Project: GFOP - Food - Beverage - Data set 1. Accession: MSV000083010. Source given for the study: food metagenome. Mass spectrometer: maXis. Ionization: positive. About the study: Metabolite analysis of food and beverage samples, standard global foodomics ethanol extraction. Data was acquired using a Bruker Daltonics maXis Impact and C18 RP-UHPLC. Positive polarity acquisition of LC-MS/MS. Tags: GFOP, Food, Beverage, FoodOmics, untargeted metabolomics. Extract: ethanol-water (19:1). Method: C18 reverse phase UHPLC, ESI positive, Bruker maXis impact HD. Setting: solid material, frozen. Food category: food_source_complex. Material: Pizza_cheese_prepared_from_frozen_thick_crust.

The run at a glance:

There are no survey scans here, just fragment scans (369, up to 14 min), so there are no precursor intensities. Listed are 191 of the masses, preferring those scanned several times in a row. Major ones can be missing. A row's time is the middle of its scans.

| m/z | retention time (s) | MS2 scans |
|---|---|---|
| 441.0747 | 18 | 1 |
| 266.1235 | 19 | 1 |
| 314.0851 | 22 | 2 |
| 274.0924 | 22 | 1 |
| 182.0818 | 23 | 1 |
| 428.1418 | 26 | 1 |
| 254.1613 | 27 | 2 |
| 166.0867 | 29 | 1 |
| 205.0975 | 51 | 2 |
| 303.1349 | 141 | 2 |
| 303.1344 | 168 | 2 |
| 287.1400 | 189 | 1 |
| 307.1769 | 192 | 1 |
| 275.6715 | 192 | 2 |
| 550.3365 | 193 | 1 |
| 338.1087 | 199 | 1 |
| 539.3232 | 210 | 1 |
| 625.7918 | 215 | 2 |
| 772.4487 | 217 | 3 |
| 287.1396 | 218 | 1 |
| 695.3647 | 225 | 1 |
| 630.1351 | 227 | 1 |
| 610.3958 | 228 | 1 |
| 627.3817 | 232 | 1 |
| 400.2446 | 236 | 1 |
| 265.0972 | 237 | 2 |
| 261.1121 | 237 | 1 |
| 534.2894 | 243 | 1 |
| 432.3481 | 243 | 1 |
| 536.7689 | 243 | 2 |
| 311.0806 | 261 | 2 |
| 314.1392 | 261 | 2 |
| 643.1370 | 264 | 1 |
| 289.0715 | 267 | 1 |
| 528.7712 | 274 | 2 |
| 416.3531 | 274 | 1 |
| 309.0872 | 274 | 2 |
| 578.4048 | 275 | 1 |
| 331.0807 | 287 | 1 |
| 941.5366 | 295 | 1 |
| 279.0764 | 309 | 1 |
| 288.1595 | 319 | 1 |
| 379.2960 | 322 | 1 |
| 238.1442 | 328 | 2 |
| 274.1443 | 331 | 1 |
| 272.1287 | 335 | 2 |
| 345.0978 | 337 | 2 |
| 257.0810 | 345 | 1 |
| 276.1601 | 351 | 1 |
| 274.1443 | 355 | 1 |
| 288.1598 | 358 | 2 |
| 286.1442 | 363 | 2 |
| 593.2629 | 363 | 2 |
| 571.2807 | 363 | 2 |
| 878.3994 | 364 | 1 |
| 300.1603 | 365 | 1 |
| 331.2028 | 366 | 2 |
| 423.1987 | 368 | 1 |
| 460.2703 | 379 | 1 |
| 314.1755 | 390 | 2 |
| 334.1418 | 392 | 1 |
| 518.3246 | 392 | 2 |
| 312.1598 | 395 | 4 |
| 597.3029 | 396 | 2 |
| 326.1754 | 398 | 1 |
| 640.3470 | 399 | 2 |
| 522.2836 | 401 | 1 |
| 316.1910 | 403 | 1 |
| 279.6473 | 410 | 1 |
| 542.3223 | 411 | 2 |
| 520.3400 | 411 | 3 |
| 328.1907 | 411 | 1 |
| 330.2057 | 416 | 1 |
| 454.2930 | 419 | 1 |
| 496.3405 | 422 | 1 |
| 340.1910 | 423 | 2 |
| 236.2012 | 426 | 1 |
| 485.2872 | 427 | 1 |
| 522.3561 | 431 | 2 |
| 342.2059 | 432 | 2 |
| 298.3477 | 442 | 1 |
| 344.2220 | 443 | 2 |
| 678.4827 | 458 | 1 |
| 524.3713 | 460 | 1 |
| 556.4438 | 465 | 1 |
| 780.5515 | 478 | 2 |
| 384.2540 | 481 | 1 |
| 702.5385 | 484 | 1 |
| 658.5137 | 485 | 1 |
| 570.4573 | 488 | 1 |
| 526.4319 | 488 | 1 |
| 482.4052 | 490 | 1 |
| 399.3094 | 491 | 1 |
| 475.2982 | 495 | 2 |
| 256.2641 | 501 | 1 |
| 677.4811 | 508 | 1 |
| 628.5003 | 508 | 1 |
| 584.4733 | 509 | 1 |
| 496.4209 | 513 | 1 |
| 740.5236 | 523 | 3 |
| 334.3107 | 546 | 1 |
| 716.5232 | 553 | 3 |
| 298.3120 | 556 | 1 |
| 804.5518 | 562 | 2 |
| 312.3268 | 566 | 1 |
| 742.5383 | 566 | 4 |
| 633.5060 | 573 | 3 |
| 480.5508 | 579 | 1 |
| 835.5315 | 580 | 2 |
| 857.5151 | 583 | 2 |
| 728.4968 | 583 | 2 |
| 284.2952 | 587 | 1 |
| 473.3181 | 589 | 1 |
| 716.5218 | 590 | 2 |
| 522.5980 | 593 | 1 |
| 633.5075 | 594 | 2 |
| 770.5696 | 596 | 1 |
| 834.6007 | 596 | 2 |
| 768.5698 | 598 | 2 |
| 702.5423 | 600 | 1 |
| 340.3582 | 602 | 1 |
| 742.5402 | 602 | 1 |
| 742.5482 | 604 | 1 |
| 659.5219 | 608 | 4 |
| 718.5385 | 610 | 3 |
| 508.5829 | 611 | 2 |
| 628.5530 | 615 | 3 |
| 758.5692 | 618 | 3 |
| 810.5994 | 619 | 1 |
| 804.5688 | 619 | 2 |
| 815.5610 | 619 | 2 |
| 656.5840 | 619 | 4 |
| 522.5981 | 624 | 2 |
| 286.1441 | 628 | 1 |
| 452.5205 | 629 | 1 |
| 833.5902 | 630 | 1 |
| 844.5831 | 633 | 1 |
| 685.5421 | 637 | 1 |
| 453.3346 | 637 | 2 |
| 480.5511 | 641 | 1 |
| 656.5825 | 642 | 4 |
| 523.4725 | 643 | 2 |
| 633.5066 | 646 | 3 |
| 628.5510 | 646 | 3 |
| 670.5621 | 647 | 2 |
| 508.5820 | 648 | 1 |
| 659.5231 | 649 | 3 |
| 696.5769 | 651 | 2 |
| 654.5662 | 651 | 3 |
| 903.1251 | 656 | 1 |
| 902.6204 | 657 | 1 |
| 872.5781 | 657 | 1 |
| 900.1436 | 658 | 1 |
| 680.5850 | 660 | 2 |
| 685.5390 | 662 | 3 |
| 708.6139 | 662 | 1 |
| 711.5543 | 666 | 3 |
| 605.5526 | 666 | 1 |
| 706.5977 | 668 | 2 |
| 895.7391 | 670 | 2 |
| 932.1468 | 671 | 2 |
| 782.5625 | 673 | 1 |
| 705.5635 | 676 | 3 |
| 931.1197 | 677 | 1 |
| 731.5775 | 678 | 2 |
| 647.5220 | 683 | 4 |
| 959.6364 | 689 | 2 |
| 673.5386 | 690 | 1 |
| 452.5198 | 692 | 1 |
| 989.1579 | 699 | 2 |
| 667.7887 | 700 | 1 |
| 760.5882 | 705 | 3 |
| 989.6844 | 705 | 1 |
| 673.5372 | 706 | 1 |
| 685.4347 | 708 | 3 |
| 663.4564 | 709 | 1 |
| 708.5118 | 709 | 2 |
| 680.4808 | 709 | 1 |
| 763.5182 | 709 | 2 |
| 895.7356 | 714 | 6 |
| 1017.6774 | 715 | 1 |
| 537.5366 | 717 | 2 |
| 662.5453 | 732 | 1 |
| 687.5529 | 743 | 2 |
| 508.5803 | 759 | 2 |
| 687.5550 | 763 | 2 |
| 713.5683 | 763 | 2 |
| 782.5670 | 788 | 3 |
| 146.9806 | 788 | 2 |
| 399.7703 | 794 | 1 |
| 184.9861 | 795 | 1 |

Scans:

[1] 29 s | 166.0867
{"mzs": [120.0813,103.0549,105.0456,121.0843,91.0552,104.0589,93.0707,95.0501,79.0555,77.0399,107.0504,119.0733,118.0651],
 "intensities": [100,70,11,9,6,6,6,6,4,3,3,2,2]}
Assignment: [M+H]+, C9H11NO2, NC(Cc1ccccc1)C(=O)O, Phenylalanine [level 2]. Class: Organic acids and derivatives > Carboxylic acids and derivatives.
Peaks: 120.0813 C8H10N+ phenylalanine immonium | 118.0651 C8H8N+ | 103.0549 C8H7+ | 95.0501 C6H7O+ | 93.0707 C7H9+ from *Cc1ccccc1 | 91.0552 C7H7+ benzyl/tropylium

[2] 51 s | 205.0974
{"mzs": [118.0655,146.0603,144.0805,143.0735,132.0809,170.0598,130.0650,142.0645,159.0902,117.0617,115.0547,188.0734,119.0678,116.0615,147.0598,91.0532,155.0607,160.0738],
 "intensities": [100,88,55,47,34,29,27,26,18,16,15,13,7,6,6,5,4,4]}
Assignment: [M+H]+, C11H12N2O2, c12ccccc1[nH]cc2CC(N)C(=O)O, Tryptophan [level 2]. Compound class: Organoheterocyclic compounds > Indoles and derivatives.
Peaks: 170.0598 C11H8NO+ | 146.0603 C9H8NO+ | 144.0805 C10H10N+ | 143.0735 C10H9N+• | 132.0809 C9H10N+ from *Cc1c[nH]c2ccccc12 | 130.0650 C9H8N+ indolylmethyl (quinolinium) | 118.0655 C8H8N+ from *c1c[nH]c2ccccc12 | 115.0547 C9H7+

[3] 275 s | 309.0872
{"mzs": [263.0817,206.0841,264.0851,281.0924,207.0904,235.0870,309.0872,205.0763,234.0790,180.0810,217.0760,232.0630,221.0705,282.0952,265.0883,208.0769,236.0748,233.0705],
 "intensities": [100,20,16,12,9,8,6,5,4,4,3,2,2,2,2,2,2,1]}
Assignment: Likely Flazin, O=C(O)c1cc2c([nH]c3ccccc32)c(-c2ccc(CO)o2)n1 (C17H12N2O4, [M+H]+). Class: Harmala alkaloids.
Structure candidates for C17H12N2O4 [M+H]+, most likely first: 0.81 Flazin, O=C(O)c1cc2c([nH]c3ccccc32)c(-c2ccc(CO)o2)n1 | 0.19 other
Peaks: 309.0872 C17H13N2O4+ (precursor) | 281.0924 C16H13N2O3+ | 263.0817 C16H11N2O2+ | 235.0870 C15H11N2O+ | 206.0841 C14H10N2+• | 205.0763 C14H9N2+

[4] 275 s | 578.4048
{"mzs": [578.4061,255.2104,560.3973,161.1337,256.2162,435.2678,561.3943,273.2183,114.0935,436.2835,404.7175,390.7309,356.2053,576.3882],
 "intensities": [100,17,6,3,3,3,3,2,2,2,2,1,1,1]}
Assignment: [M+H]+ of C33H55NO7; a weak lead is CC1CCC2(NC1)OC1CC3C4CCC5CC(OC6OC(CO)C(O)C(O)C6O)CCC5(C)C4CCC3(C)C1C2C or something close to it. Class: Steroids and steroid derivatives. This scan alone may not settle the call.
Peaks: 578.4061 C33H56NO7+ (precursor) | 560.3973 C33H54NO6+ | 255.2104 C19H27+ | 161.1337 C12H17+

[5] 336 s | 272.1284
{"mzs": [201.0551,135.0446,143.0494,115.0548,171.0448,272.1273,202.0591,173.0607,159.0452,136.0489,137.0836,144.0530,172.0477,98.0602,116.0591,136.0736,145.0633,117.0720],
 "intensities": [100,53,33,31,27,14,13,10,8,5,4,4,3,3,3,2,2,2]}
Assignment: Level 2: Piperyline | C16H17NO3 | [M+H]+ | O=C(C=CC=Cc1ccc2c(c1)OCO2)N1CCCC1. (Organoheterocyclic compounds / Benzodioxoles).
Peaks: 272.1273 C16H18NO3+ (precursor) | 201.0551 C12H9O3+ from *C(=O)C=CC=Cc1ccc2c(c1)OCO2 | 173.0607 C11H9O2+ from *C=CC=Cc1ccc2c(c1)OCO2 | 171.0448 C11H7O2+ | 159.0452 C10H7O2+ | 143.0494 C10H7O+ | 135.0446 C8H7O2+ | 115.0548 C9H7+ | 98.0602 C5H8NO+ from *C(=O)N1CCCC1

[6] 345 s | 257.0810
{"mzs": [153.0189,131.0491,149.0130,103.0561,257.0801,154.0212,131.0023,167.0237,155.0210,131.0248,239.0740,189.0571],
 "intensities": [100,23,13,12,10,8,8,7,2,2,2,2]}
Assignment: [M+H]+ of C15H12O4; a weak lead is Pinocembrin, O=C1CC(c2ccccc2)Oc2cc(O)cc(O)c21 or something close to it. This scan alone may not settle the call.
Structure candidates for C15H12O4 [M+H]+, most likely first: 0.38 Pinocembrin, O=C1CC(c2ccccc2)Oc2cc(O)cc(O)c21 | 0.12 Pinocembrin chalcone, O=C(C=Cc1ccccc1)c1c(O)cc(O)cc1O | 0.50 other
Peaks: 257.0801 C15H13O4+ (precursor) | 153.0189 C7H5O4+ | 131.0491 C9H7O+

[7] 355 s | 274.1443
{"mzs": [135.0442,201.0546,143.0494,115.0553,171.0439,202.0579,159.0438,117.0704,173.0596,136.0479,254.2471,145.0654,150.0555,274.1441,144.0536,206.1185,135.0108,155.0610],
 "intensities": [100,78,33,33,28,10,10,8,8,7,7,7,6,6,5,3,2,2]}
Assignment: [M+H]+, C16H19NO3, c12ccc(C=CC=CC(=O)NCC(C)C)cc1OCO2, Piperlonguminine [level 2]. Compound class: Organoheterocyclic compounds > Benzodioxoles.
Peaks: 274.1441 C16H20NO3+ (precursor) | 206.1185 C12H16NO2+ | 201.0546 C12H9O3+ from *C(=O)C=CC=Cc1ccc2c(c1)OCO2 | 173.0596 C11H9O2+ from *C=CC=Cc1ccc2c(c1)OCO2 | 171.0439 C11H7O2+ | 159.0438 C10H7O2+ | 150.0555 C8H8NO2+ | 145.0654 C10H9O+ | 143.0494 C10H7O+ | 135.0442 C8H7O2+ | 117.0704 C9H9+ | 115.0553 C9H7+

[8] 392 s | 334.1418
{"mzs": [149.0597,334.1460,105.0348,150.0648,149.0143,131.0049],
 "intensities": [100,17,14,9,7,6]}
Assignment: [M+Na]+ of C19H21NO3; best candidate, uncertain: Piperettine, O=C(C=CC=CC=Cc1ccc2c(c1)OCO2)N1CCCCC1. Class: Benzodioxoles. This ion alone may not settle the call.
Peaks: 334.1460 C19H21NNaO3+ (precursor) | 149.0597 C9H9O2+ | 105.0348 C7H5O+

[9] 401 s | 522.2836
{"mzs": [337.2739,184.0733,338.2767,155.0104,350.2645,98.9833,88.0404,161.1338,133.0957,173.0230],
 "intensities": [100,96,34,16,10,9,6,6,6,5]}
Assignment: A weak lead: LPS 18:2, C24H44NO9P, [M+H]+.
Peaks: 337.2739 C21H37O3+ | 184.0733 C5H15NO4P+ | 161.1338 C12H17+ | 155.0104 C3H8O5P+ | 88.0404 C3H6NO2+

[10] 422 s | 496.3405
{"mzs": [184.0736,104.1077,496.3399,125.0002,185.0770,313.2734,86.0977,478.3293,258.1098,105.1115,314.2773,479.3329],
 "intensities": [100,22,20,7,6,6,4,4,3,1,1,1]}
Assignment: Level 3: LPC 16:0 | C24H50NO7P | [M+H]+. Branching and the place of the chain on the backbone are not determined.
Peaks: 496.3399 C24H51NO7P+ (precursor) | 313.2734 C19H37O3+ | 184.0736 C5H15NO4P+ | 125.0002 C2H6O4P+ | 104.1077 C5H14NO+ | 86.0977 C5H12N+

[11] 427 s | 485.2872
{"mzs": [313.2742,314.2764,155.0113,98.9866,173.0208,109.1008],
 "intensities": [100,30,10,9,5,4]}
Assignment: [M+H]+ of LPG 16:0, C22H45O9P; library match, given at the level the spectrum supports. Belongs to lysophosphatidylglycerol.
Peaks: 313.2742 C19H37O3+ | 173.0208 C3H10O6P+ | 155.0113 C3H8O5P+ | 109.1008 C8H13+

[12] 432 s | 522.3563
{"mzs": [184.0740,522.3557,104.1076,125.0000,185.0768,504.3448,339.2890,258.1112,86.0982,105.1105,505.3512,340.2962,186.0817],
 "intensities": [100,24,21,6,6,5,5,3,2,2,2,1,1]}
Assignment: Fragments are those of a lysophosphatidylcholine. Mass fits LPC 18:1, C26H52NO7P, as [M+H]+.
Peaks: 522.3557 C26H53NO7P+ (precursor) | 504.3448 C26H51NO6P+ | 339.2890 C21H39O3+ | 184.0740 C5H15NO4P+ | 125.0000 C2H6O4P+ | 104.1076 C5H14NO+

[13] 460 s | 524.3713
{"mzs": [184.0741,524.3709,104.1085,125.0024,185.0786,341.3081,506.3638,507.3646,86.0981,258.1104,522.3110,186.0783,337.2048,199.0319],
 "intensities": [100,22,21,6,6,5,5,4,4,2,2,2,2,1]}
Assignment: Fragments are those of a lysophosphatidylcholine. Mass fits LPC 18:0, C26H54NO7P, as [M+H]+.
Peaks: 524.3709 C26H55NO7P+ (precursor) | 506.3638 C26H53NO6P+ | 184.0741 C5H15NO4P+

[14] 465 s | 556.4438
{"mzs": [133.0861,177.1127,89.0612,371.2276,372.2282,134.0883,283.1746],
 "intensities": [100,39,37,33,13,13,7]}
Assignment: [M+NH4]+ of C28H58O9; a weak lead is Octaethylene glycol monododecyl ether, CCCCCCCCCCCCOCCOCCOCCOCCOCCOCCOCCOCCO or something close to it. Class: Organooxygen compounds.
Peaks: 371.2276 C16H35O9+ | 283.1746 C12H27O7+ | 177.1127 C8H17O4+ | 133.0861 C6H13O3+

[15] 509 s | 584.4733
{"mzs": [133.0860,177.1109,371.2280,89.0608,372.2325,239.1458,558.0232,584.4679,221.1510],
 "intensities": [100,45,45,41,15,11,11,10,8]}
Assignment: [M+NH4]+ of C30H62O9; a weak lead is CCCCCCCCCCCCCCOCCOCCOCCOCCOCCOCCOCCOCCO or something close to it. Class: Organooxygen compounds.
Peaks: 371.2280 C16H35O9+ | 133.0860 C6H13O3+ | 89.0608 C4H9O2+

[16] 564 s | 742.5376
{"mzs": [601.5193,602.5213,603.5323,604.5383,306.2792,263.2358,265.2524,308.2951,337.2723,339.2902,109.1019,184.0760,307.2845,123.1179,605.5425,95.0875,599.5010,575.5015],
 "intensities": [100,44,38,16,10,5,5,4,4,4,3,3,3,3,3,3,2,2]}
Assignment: PE 36:3, C41H76NO8P, [M+H]+; phosphatidylethanolamine by its class-specific fragments.
Peaks: 601.5193 C39H69O4+ | 308.2951 C20H38NO+ | 306.2792 C20H36NO+ | 265.2524 C18H33O+

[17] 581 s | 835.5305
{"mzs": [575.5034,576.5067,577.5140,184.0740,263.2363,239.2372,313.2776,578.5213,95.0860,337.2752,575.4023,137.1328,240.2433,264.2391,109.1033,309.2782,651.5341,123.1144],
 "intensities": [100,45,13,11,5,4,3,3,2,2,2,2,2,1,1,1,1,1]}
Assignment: A weak lead: PI 34:2, C43H79O13P, [M+H]+.
Peaks: 575.5034 C37H67O4+ | 239.2372 C16H31O+

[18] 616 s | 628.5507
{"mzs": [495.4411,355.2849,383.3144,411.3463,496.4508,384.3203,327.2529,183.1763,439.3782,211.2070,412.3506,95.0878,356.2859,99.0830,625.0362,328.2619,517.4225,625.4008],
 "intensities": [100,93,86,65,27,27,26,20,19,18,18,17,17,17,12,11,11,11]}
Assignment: Lipid: TG 34:0 (C37H70O6, [M+NH4]+). Only the total of carbons and double bonds is known.
Peaks: 495.4411 C31H59O4+ | 439.3782 C27H51O4+ | 411.3463 C25H47O4+ | 355.2849 C21H39O4+ | 327.2529 C19H35O4+ | 211.2070 C14H27O+

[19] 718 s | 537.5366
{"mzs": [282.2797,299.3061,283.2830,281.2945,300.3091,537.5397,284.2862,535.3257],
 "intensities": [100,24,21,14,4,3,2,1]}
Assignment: [M+H]+ of C34H68N2O2; a weak lead is N-[2-(hexadecanoylamino)ethyl]hexadecanamide, CCCCCCCCCCCCCCCC(=O)NCCNC(=O)CCCCCCCCCCCCCCC or something close to it. Class: Fatty Acyls.
Peaks: 537.5397 C34H69N2O2+ (precursor) | 299.3061 C18H39N2O+ | 282.2797 C18H36NO+

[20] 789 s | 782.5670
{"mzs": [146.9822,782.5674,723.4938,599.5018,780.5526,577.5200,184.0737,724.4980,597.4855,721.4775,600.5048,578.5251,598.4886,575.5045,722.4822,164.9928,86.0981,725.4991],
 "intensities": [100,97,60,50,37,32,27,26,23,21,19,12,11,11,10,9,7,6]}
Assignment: Likely the lipid PC 34:1 (C42H82NO8P, [M+Na]+).
Peaks: 782.5674 C42H82NNaO8P+ (precursor) | 723.4938 C39H73NaO8P+ | 599.5018 C37H68NaO4+ | 164.9928 C2H7NaO5P+ | 146.9822 C2H5NaO4P+

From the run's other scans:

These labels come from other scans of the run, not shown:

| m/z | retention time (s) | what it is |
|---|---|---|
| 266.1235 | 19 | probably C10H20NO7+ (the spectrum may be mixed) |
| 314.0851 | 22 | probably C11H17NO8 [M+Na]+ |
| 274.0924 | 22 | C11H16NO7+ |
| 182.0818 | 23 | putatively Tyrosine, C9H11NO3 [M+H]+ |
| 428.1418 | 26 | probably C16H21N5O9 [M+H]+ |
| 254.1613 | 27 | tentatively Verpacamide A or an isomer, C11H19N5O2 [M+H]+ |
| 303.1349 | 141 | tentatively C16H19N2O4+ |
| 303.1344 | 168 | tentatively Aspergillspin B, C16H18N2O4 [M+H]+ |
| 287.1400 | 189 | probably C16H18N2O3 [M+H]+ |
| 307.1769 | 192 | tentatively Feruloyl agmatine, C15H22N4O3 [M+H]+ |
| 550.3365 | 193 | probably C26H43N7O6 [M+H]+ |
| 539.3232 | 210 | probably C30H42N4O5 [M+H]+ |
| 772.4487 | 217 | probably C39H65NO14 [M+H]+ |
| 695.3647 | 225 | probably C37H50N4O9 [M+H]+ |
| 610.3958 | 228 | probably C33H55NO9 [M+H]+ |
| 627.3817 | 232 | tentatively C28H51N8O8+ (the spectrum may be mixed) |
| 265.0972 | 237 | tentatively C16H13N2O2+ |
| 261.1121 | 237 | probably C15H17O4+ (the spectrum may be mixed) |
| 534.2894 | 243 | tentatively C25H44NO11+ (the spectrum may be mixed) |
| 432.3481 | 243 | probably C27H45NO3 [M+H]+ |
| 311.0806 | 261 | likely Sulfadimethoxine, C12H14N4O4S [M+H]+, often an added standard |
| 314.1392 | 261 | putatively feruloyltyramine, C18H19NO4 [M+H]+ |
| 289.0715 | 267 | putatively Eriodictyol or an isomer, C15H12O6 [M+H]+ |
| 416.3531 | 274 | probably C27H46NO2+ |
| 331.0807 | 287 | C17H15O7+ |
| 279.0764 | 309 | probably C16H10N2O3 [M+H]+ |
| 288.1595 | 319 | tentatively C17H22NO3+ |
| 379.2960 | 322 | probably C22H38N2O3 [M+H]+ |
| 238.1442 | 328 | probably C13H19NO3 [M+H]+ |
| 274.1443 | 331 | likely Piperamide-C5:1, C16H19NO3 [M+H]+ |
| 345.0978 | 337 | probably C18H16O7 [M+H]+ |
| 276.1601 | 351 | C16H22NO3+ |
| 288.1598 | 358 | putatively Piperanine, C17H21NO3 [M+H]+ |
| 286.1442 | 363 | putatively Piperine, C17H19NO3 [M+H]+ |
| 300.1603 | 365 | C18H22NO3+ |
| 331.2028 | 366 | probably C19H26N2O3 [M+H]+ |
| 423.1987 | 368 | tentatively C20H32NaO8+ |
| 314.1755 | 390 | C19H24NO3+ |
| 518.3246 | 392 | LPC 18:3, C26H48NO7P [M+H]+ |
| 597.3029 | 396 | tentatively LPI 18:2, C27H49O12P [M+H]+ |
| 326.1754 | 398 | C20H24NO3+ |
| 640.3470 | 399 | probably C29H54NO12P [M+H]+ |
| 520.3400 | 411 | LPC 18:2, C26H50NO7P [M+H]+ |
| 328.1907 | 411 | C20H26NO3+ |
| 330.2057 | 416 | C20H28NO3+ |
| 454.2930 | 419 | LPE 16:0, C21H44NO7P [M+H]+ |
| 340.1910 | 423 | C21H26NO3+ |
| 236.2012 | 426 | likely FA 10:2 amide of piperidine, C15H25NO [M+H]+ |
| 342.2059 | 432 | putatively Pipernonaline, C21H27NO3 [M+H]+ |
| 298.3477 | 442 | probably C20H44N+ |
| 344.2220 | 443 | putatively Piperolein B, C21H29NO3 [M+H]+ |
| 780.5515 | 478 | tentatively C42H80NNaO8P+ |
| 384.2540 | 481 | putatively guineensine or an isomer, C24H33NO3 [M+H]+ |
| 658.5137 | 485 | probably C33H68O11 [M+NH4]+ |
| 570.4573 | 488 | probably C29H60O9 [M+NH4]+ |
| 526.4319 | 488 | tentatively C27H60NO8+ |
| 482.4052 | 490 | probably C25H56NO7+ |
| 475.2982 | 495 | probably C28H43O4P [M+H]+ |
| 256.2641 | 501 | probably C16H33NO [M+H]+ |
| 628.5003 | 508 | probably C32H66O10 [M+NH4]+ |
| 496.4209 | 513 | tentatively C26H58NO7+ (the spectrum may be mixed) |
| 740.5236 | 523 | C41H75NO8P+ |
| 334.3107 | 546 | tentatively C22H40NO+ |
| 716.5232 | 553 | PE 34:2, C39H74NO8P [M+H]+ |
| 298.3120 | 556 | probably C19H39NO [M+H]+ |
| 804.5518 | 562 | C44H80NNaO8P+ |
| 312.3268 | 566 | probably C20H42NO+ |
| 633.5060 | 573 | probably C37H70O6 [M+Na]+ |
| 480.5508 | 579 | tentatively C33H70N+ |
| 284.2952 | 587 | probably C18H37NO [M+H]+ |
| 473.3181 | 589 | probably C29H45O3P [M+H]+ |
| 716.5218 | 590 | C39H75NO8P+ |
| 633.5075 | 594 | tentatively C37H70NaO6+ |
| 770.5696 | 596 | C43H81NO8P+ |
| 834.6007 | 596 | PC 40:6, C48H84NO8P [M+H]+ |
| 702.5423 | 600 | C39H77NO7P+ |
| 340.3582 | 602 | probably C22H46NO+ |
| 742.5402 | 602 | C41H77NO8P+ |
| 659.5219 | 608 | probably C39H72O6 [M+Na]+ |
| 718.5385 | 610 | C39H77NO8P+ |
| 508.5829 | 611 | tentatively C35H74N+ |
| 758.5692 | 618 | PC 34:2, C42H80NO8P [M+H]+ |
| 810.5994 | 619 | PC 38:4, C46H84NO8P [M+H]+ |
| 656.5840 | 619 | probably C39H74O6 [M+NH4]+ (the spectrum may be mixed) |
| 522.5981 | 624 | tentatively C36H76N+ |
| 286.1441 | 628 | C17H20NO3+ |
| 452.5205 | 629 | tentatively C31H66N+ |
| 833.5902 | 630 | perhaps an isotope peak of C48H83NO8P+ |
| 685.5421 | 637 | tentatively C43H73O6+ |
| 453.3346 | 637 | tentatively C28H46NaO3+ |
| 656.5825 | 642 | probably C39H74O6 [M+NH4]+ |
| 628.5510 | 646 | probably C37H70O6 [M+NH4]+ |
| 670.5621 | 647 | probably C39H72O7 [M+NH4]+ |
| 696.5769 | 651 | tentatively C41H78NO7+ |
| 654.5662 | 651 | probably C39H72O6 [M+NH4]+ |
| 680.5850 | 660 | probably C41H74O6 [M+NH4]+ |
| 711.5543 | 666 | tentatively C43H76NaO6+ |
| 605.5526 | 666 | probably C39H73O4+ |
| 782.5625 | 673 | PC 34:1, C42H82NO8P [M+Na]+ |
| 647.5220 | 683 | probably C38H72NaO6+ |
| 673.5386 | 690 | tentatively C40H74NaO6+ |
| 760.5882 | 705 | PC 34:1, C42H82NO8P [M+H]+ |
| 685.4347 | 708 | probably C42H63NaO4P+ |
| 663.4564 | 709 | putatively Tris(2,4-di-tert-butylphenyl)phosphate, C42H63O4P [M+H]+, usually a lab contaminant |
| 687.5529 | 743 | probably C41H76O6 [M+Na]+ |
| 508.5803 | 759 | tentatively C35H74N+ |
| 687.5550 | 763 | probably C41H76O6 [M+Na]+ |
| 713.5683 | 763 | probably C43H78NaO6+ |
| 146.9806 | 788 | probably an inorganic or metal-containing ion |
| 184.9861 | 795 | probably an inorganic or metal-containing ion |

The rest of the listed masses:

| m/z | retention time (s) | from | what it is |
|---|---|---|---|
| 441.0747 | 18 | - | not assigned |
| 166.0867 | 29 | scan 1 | putatively Phenylalanine, C9H11NO2 [M+H]+ |
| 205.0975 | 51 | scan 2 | putatively Tryptophan, C11H12N2O2 [M+H]+ |
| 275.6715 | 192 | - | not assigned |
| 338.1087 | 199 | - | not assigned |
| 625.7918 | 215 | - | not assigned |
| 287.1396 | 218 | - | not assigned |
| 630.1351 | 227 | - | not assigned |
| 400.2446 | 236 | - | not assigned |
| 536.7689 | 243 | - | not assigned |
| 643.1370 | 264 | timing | probably [2M+Na]+ of the molecule that gives 311.0806 (likely Sulfadimethoxine), often an added standard |
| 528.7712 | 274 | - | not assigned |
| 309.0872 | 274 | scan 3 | likely Flazin, C17H12N2O4 [M+H]+ |
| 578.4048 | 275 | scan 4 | tentatively CC1CCC2(NC1)OC1CC3C4CCC5CC(OC6OC(CO)C(O)C(O)C6O)CCC5(C)C4CCC3(C)C1C2C or an isomer, C33H55NO7 [M+H]+ |
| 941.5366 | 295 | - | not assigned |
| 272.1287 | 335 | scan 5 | putatively Piperyline, C16H17NO3 [M+H]+ |
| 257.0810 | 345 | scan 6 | tentatively Pinocembrin or an isomer, C15H12O4 [M+H]+ |
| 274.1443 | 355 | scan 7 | putatively Piperlonguminine, C16H19NO3 [M+H]+ |
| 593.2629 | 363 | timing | probably [2M+Na]+ of the molecule that gives 286.1442 (putatively Piperine) |
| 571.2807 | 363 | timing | probably [2M+H]+ of the molecule that gives 286.1442 (putatively Piperine) |
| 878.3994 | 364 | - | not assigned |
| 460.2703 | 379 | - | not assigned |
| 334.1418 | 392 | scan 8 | tentatively Piperettine, C19H21NO3 [M+Na]+ |
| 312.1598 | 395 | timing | probably [M+H]+ of the molecule that gives 334.1418 (tentatively Piperettine) |
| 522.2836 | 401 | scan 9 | tentatively LPS 18:2, C24H44NO9P [M+H]+ |
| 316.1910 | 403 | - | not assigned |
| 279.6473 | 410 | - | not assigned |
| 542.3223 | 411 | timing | probably [M+Na]+ of the molecule that gives 520.3400 (LPC 18:2) |
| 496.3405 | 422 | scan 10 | LPC 16:0, C24H50NO7P [M+H]+ |
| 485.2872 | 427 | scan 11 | putatively LPG 16:0, C22H45O9P [M+H]+ |
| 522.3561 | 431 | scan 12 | LPC 18:1, C26H52NO7P [M+H]+ |
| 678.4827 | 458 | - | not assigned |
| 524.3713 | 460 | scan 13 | LPC 18:0, C26H54NO7P [M+H]+ |
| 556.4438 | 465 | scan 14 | tentatively Octaethylene glycol monododecyl ether or an isomer, C28H58O9 [M+NH4]+, usually a lab contaminant |
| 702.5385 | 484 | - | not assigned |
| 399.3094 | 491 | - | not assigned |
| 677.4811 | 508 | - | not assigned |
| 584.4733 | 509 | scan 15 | tentatively CCCCCCCCCCCCCCOCCOCCOCCOCCOCCOCCOCCOCCO or an isomer, C30H62O9 [M+NH4]+, usually a lab contaminant |
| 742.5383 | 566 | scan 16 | PE 36:3, C41H76NO8P [M+H]+ |
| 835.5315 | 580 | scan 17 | tentatively PI 34:2, C43H79O13P [M+H]+ |
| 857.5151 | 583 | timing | probably [M+Na]+ of the molecule that gives 835.5315 (tentatively PI 34:2) |
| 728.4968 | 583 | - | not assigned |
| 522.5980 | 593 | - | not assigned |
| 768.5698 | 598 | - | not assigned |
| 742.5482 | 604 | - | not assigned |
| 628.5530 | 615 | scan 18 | TG 34:0, C37H70O6 [M+NH4]+ |
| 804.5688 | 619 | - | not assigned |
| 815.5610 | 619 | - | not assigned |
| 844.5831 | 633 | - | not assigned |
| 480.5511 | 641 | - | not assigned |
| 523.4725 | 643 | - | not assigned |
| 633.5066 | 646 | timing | probably [M+Na]+ of the molecule that gives 628.5510 (C37H70O6) |
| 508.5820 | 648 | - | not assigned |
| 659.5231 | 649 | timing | probably [M+Na]+ of the molecule that gives 654.5662 (C39H72O6) |
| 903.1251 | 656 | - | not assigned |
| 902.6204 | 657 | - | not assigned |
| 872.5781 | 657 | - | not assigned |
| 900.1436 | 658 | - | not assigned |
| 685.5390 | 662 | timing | probably [M+Na]+ of the molecule that gives 680.5850 (C41H74O6) |
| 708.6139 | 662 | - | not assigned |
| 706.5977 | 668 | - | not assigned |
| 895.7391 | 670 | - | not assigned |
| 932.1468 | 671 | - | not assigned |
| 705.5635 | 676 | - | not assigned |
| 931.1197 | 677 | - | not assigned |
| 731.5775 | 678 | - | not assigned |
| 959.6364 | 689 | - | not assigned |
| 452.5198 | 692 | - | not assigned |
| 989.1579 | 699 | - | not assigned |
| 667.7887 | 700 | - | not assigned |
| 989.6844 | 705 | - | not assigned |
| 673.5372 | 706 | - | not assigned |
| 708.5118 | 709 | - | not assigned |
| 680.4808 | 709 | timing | probably [M+NH4]+ of the molecule that gives 663.4564 (putatively Tris(2,4-di-tert-butylphenyl)phosphate), usually a lab contaminant |
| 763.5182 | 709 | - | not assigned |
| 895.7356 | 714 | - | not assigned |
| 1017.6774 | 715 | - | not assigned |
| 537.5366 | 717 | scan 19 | tentatively N-[2-(hexadecanoylamino)ethyl]hexadecanamide or an isomer, C34H68N2O2 [M+H]+, usually a lab contaminant |
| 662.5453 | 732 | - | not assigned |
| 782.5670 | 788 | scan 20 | likely PC 34:1, C42H82NO8P [M+Na]+ |
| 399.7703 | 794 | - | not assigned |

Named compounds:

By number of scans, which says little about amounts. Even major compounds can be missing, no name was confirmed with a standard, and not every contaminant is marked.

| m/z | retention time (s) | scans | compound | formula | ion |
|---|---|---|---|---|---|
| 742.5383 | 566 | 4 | PE 36:3 | C41H76NO8P | [M+H]+ |
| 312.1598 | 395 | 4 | tentatively Piperettine | C19H21NO3 | probably [M+H]+ |
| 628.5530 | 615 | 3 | TG 34:0 | C37H70O6 | [M+NH4]+ |
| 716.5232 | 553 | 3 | PE 34:2 | C39H74NO8P | [M+H]+ |
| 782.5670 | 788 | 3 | likely PC 34:1 | C42H82NO8P | [M+Na]+ |
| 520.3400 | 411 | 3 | LPC 18:2 | C26H50NO7P | [M+H]+ |
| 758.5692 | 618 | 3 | PC 34:2 | C42H80NO8P | [M+H]+ |
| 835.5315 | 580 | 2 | tentatively PI 34:2 | C43H79O13P | [M+H]+ |
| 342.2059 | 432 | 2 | putatively Pipernonaline | C21H27NO3 | [M+H]+ |
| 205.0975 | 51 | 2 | putatively Tryptophan | C11H12N2O2 | [M+H]+ |
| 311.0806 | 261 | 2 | likely Sulfadimethoxine, often an added standard | C12H14N4O4S | [M+H]+ |
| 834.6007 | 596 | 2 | PC 40:6 | C48H84NO8P | [M+H]+ |
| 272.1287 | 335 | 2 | putatively Piperyline | C16H17NO3 | [M+H]+ |
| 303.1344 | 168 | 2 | tentatively Aspergillspin B | C16H18N2O4 | [M+H]+ |
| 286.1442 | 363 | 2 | putatively Piperine | C17H19NO3 | [M+H]+ |
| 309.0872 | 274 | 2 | likely Flazin | C17H12N2O4 | [M+H]+ |
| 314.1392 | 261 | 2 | putatively feruloyltyramine | C18H19NO4 | [M+H]+ |
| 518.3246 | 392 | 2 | LPC 18:3 | C26H48NO7P | [M+H]+ |
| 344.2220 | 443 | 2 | putatively Piperolein B | C21H29NO3 | [M+H]+ |
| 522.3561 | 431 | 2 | LPC 18:1 | C26H52NO7P | [M+H]+ |
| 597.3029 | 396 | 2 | tentatively LPI 18:2 | C27H49O12P | [M+H]+ |
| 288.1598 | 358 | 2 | putatively Piperanine | C17H21NO3 | [M+H]+ |
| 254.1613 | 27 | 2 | tentatively Verpacamide A or an isomer | C11H19N5O2 | [M+H]+ |
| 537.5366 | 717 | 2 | tentatively N-[2-(hexadecanoylamino)ethyl]hexadecanamide or an isomer, usually a lab contaminant | C34H68N2O2 | [M+H]+ |
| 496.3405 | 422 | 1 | LPC 16:0 | C24H50NO7P | [M+H]+ |
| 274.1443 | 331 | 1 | likely Piperamide-C5:1 | C16H19NO3 | [M+H]+ |
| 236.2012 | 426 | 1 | likely FA 10:2 amide of piperidine | C15H25NO | [M+H]+ |
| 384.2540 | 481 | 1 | putatively guineensine or an isomer | C24H33NO3 | [M+H]+ |
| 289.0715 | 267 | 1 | putatively Eriodictyol or an isomer | C15H12O6 | [M+H]+ |
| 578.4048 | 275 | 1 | tentatively CC1CCC2(NC1)OC1CC3C4CCC5CC(OC6OC(CO)C(O)C(O)C6O)CCC5(C)C4CCC3(C)C1C2C or an isomer | C33H55NO7 | [M+H]+ |
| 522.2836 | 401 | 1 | tentatively LPS 18:2 | C24H44NO9P | [M+H]+ |
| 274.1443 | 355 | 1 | putatively Piperlonguminine | C16H19NO3 | [M+H]+ |
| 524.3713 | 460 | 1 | LPC 18:0 | C26H54NO7P | [M+H]+ |
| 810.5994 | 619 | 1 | PC 38:4 | C46H84NO8P | [M+H]+ |
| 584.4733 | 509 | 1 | tentatively CCCCCCCCCCCCCCOCCOCCOCCOCCOCCOCCOCCOCCO or an isomer, usually a lab contaminant | C30H62O9 | [M+NH4]+ |
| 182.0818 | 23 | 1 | putatively Tyrosine | C9H11NO3 | [M+H]+ |
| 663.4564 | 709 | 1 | putatively Tris(2,4-di-tert-butylphenyl)phosphate, usually a lab contaminant | C42H63O4P | [M+H]+ |
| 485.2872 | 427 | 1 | putatively LPG 16:0 | C22H45O9P | [M+H]+ |
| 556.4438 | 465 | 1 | tentatively Octaethylene glycol monododecyl ether or an isomer, usually a lab contaminant | C28H58O9 | [M+NH4]+ |
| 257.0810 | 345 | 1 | tentatively Pinocembrin or an isomer | C15H12O4 | [M+H]+ |
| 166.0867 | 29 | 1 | putatively Phenylalanine | C9H11NO2 | [M+H]+ |
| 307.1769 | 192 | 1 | tentatively Feruloyl agmatine | C15H22N4O3 | [M+H]+ |
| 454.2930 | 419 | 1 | LPE 16:0 | C21H44NO7P | [M+H]+ |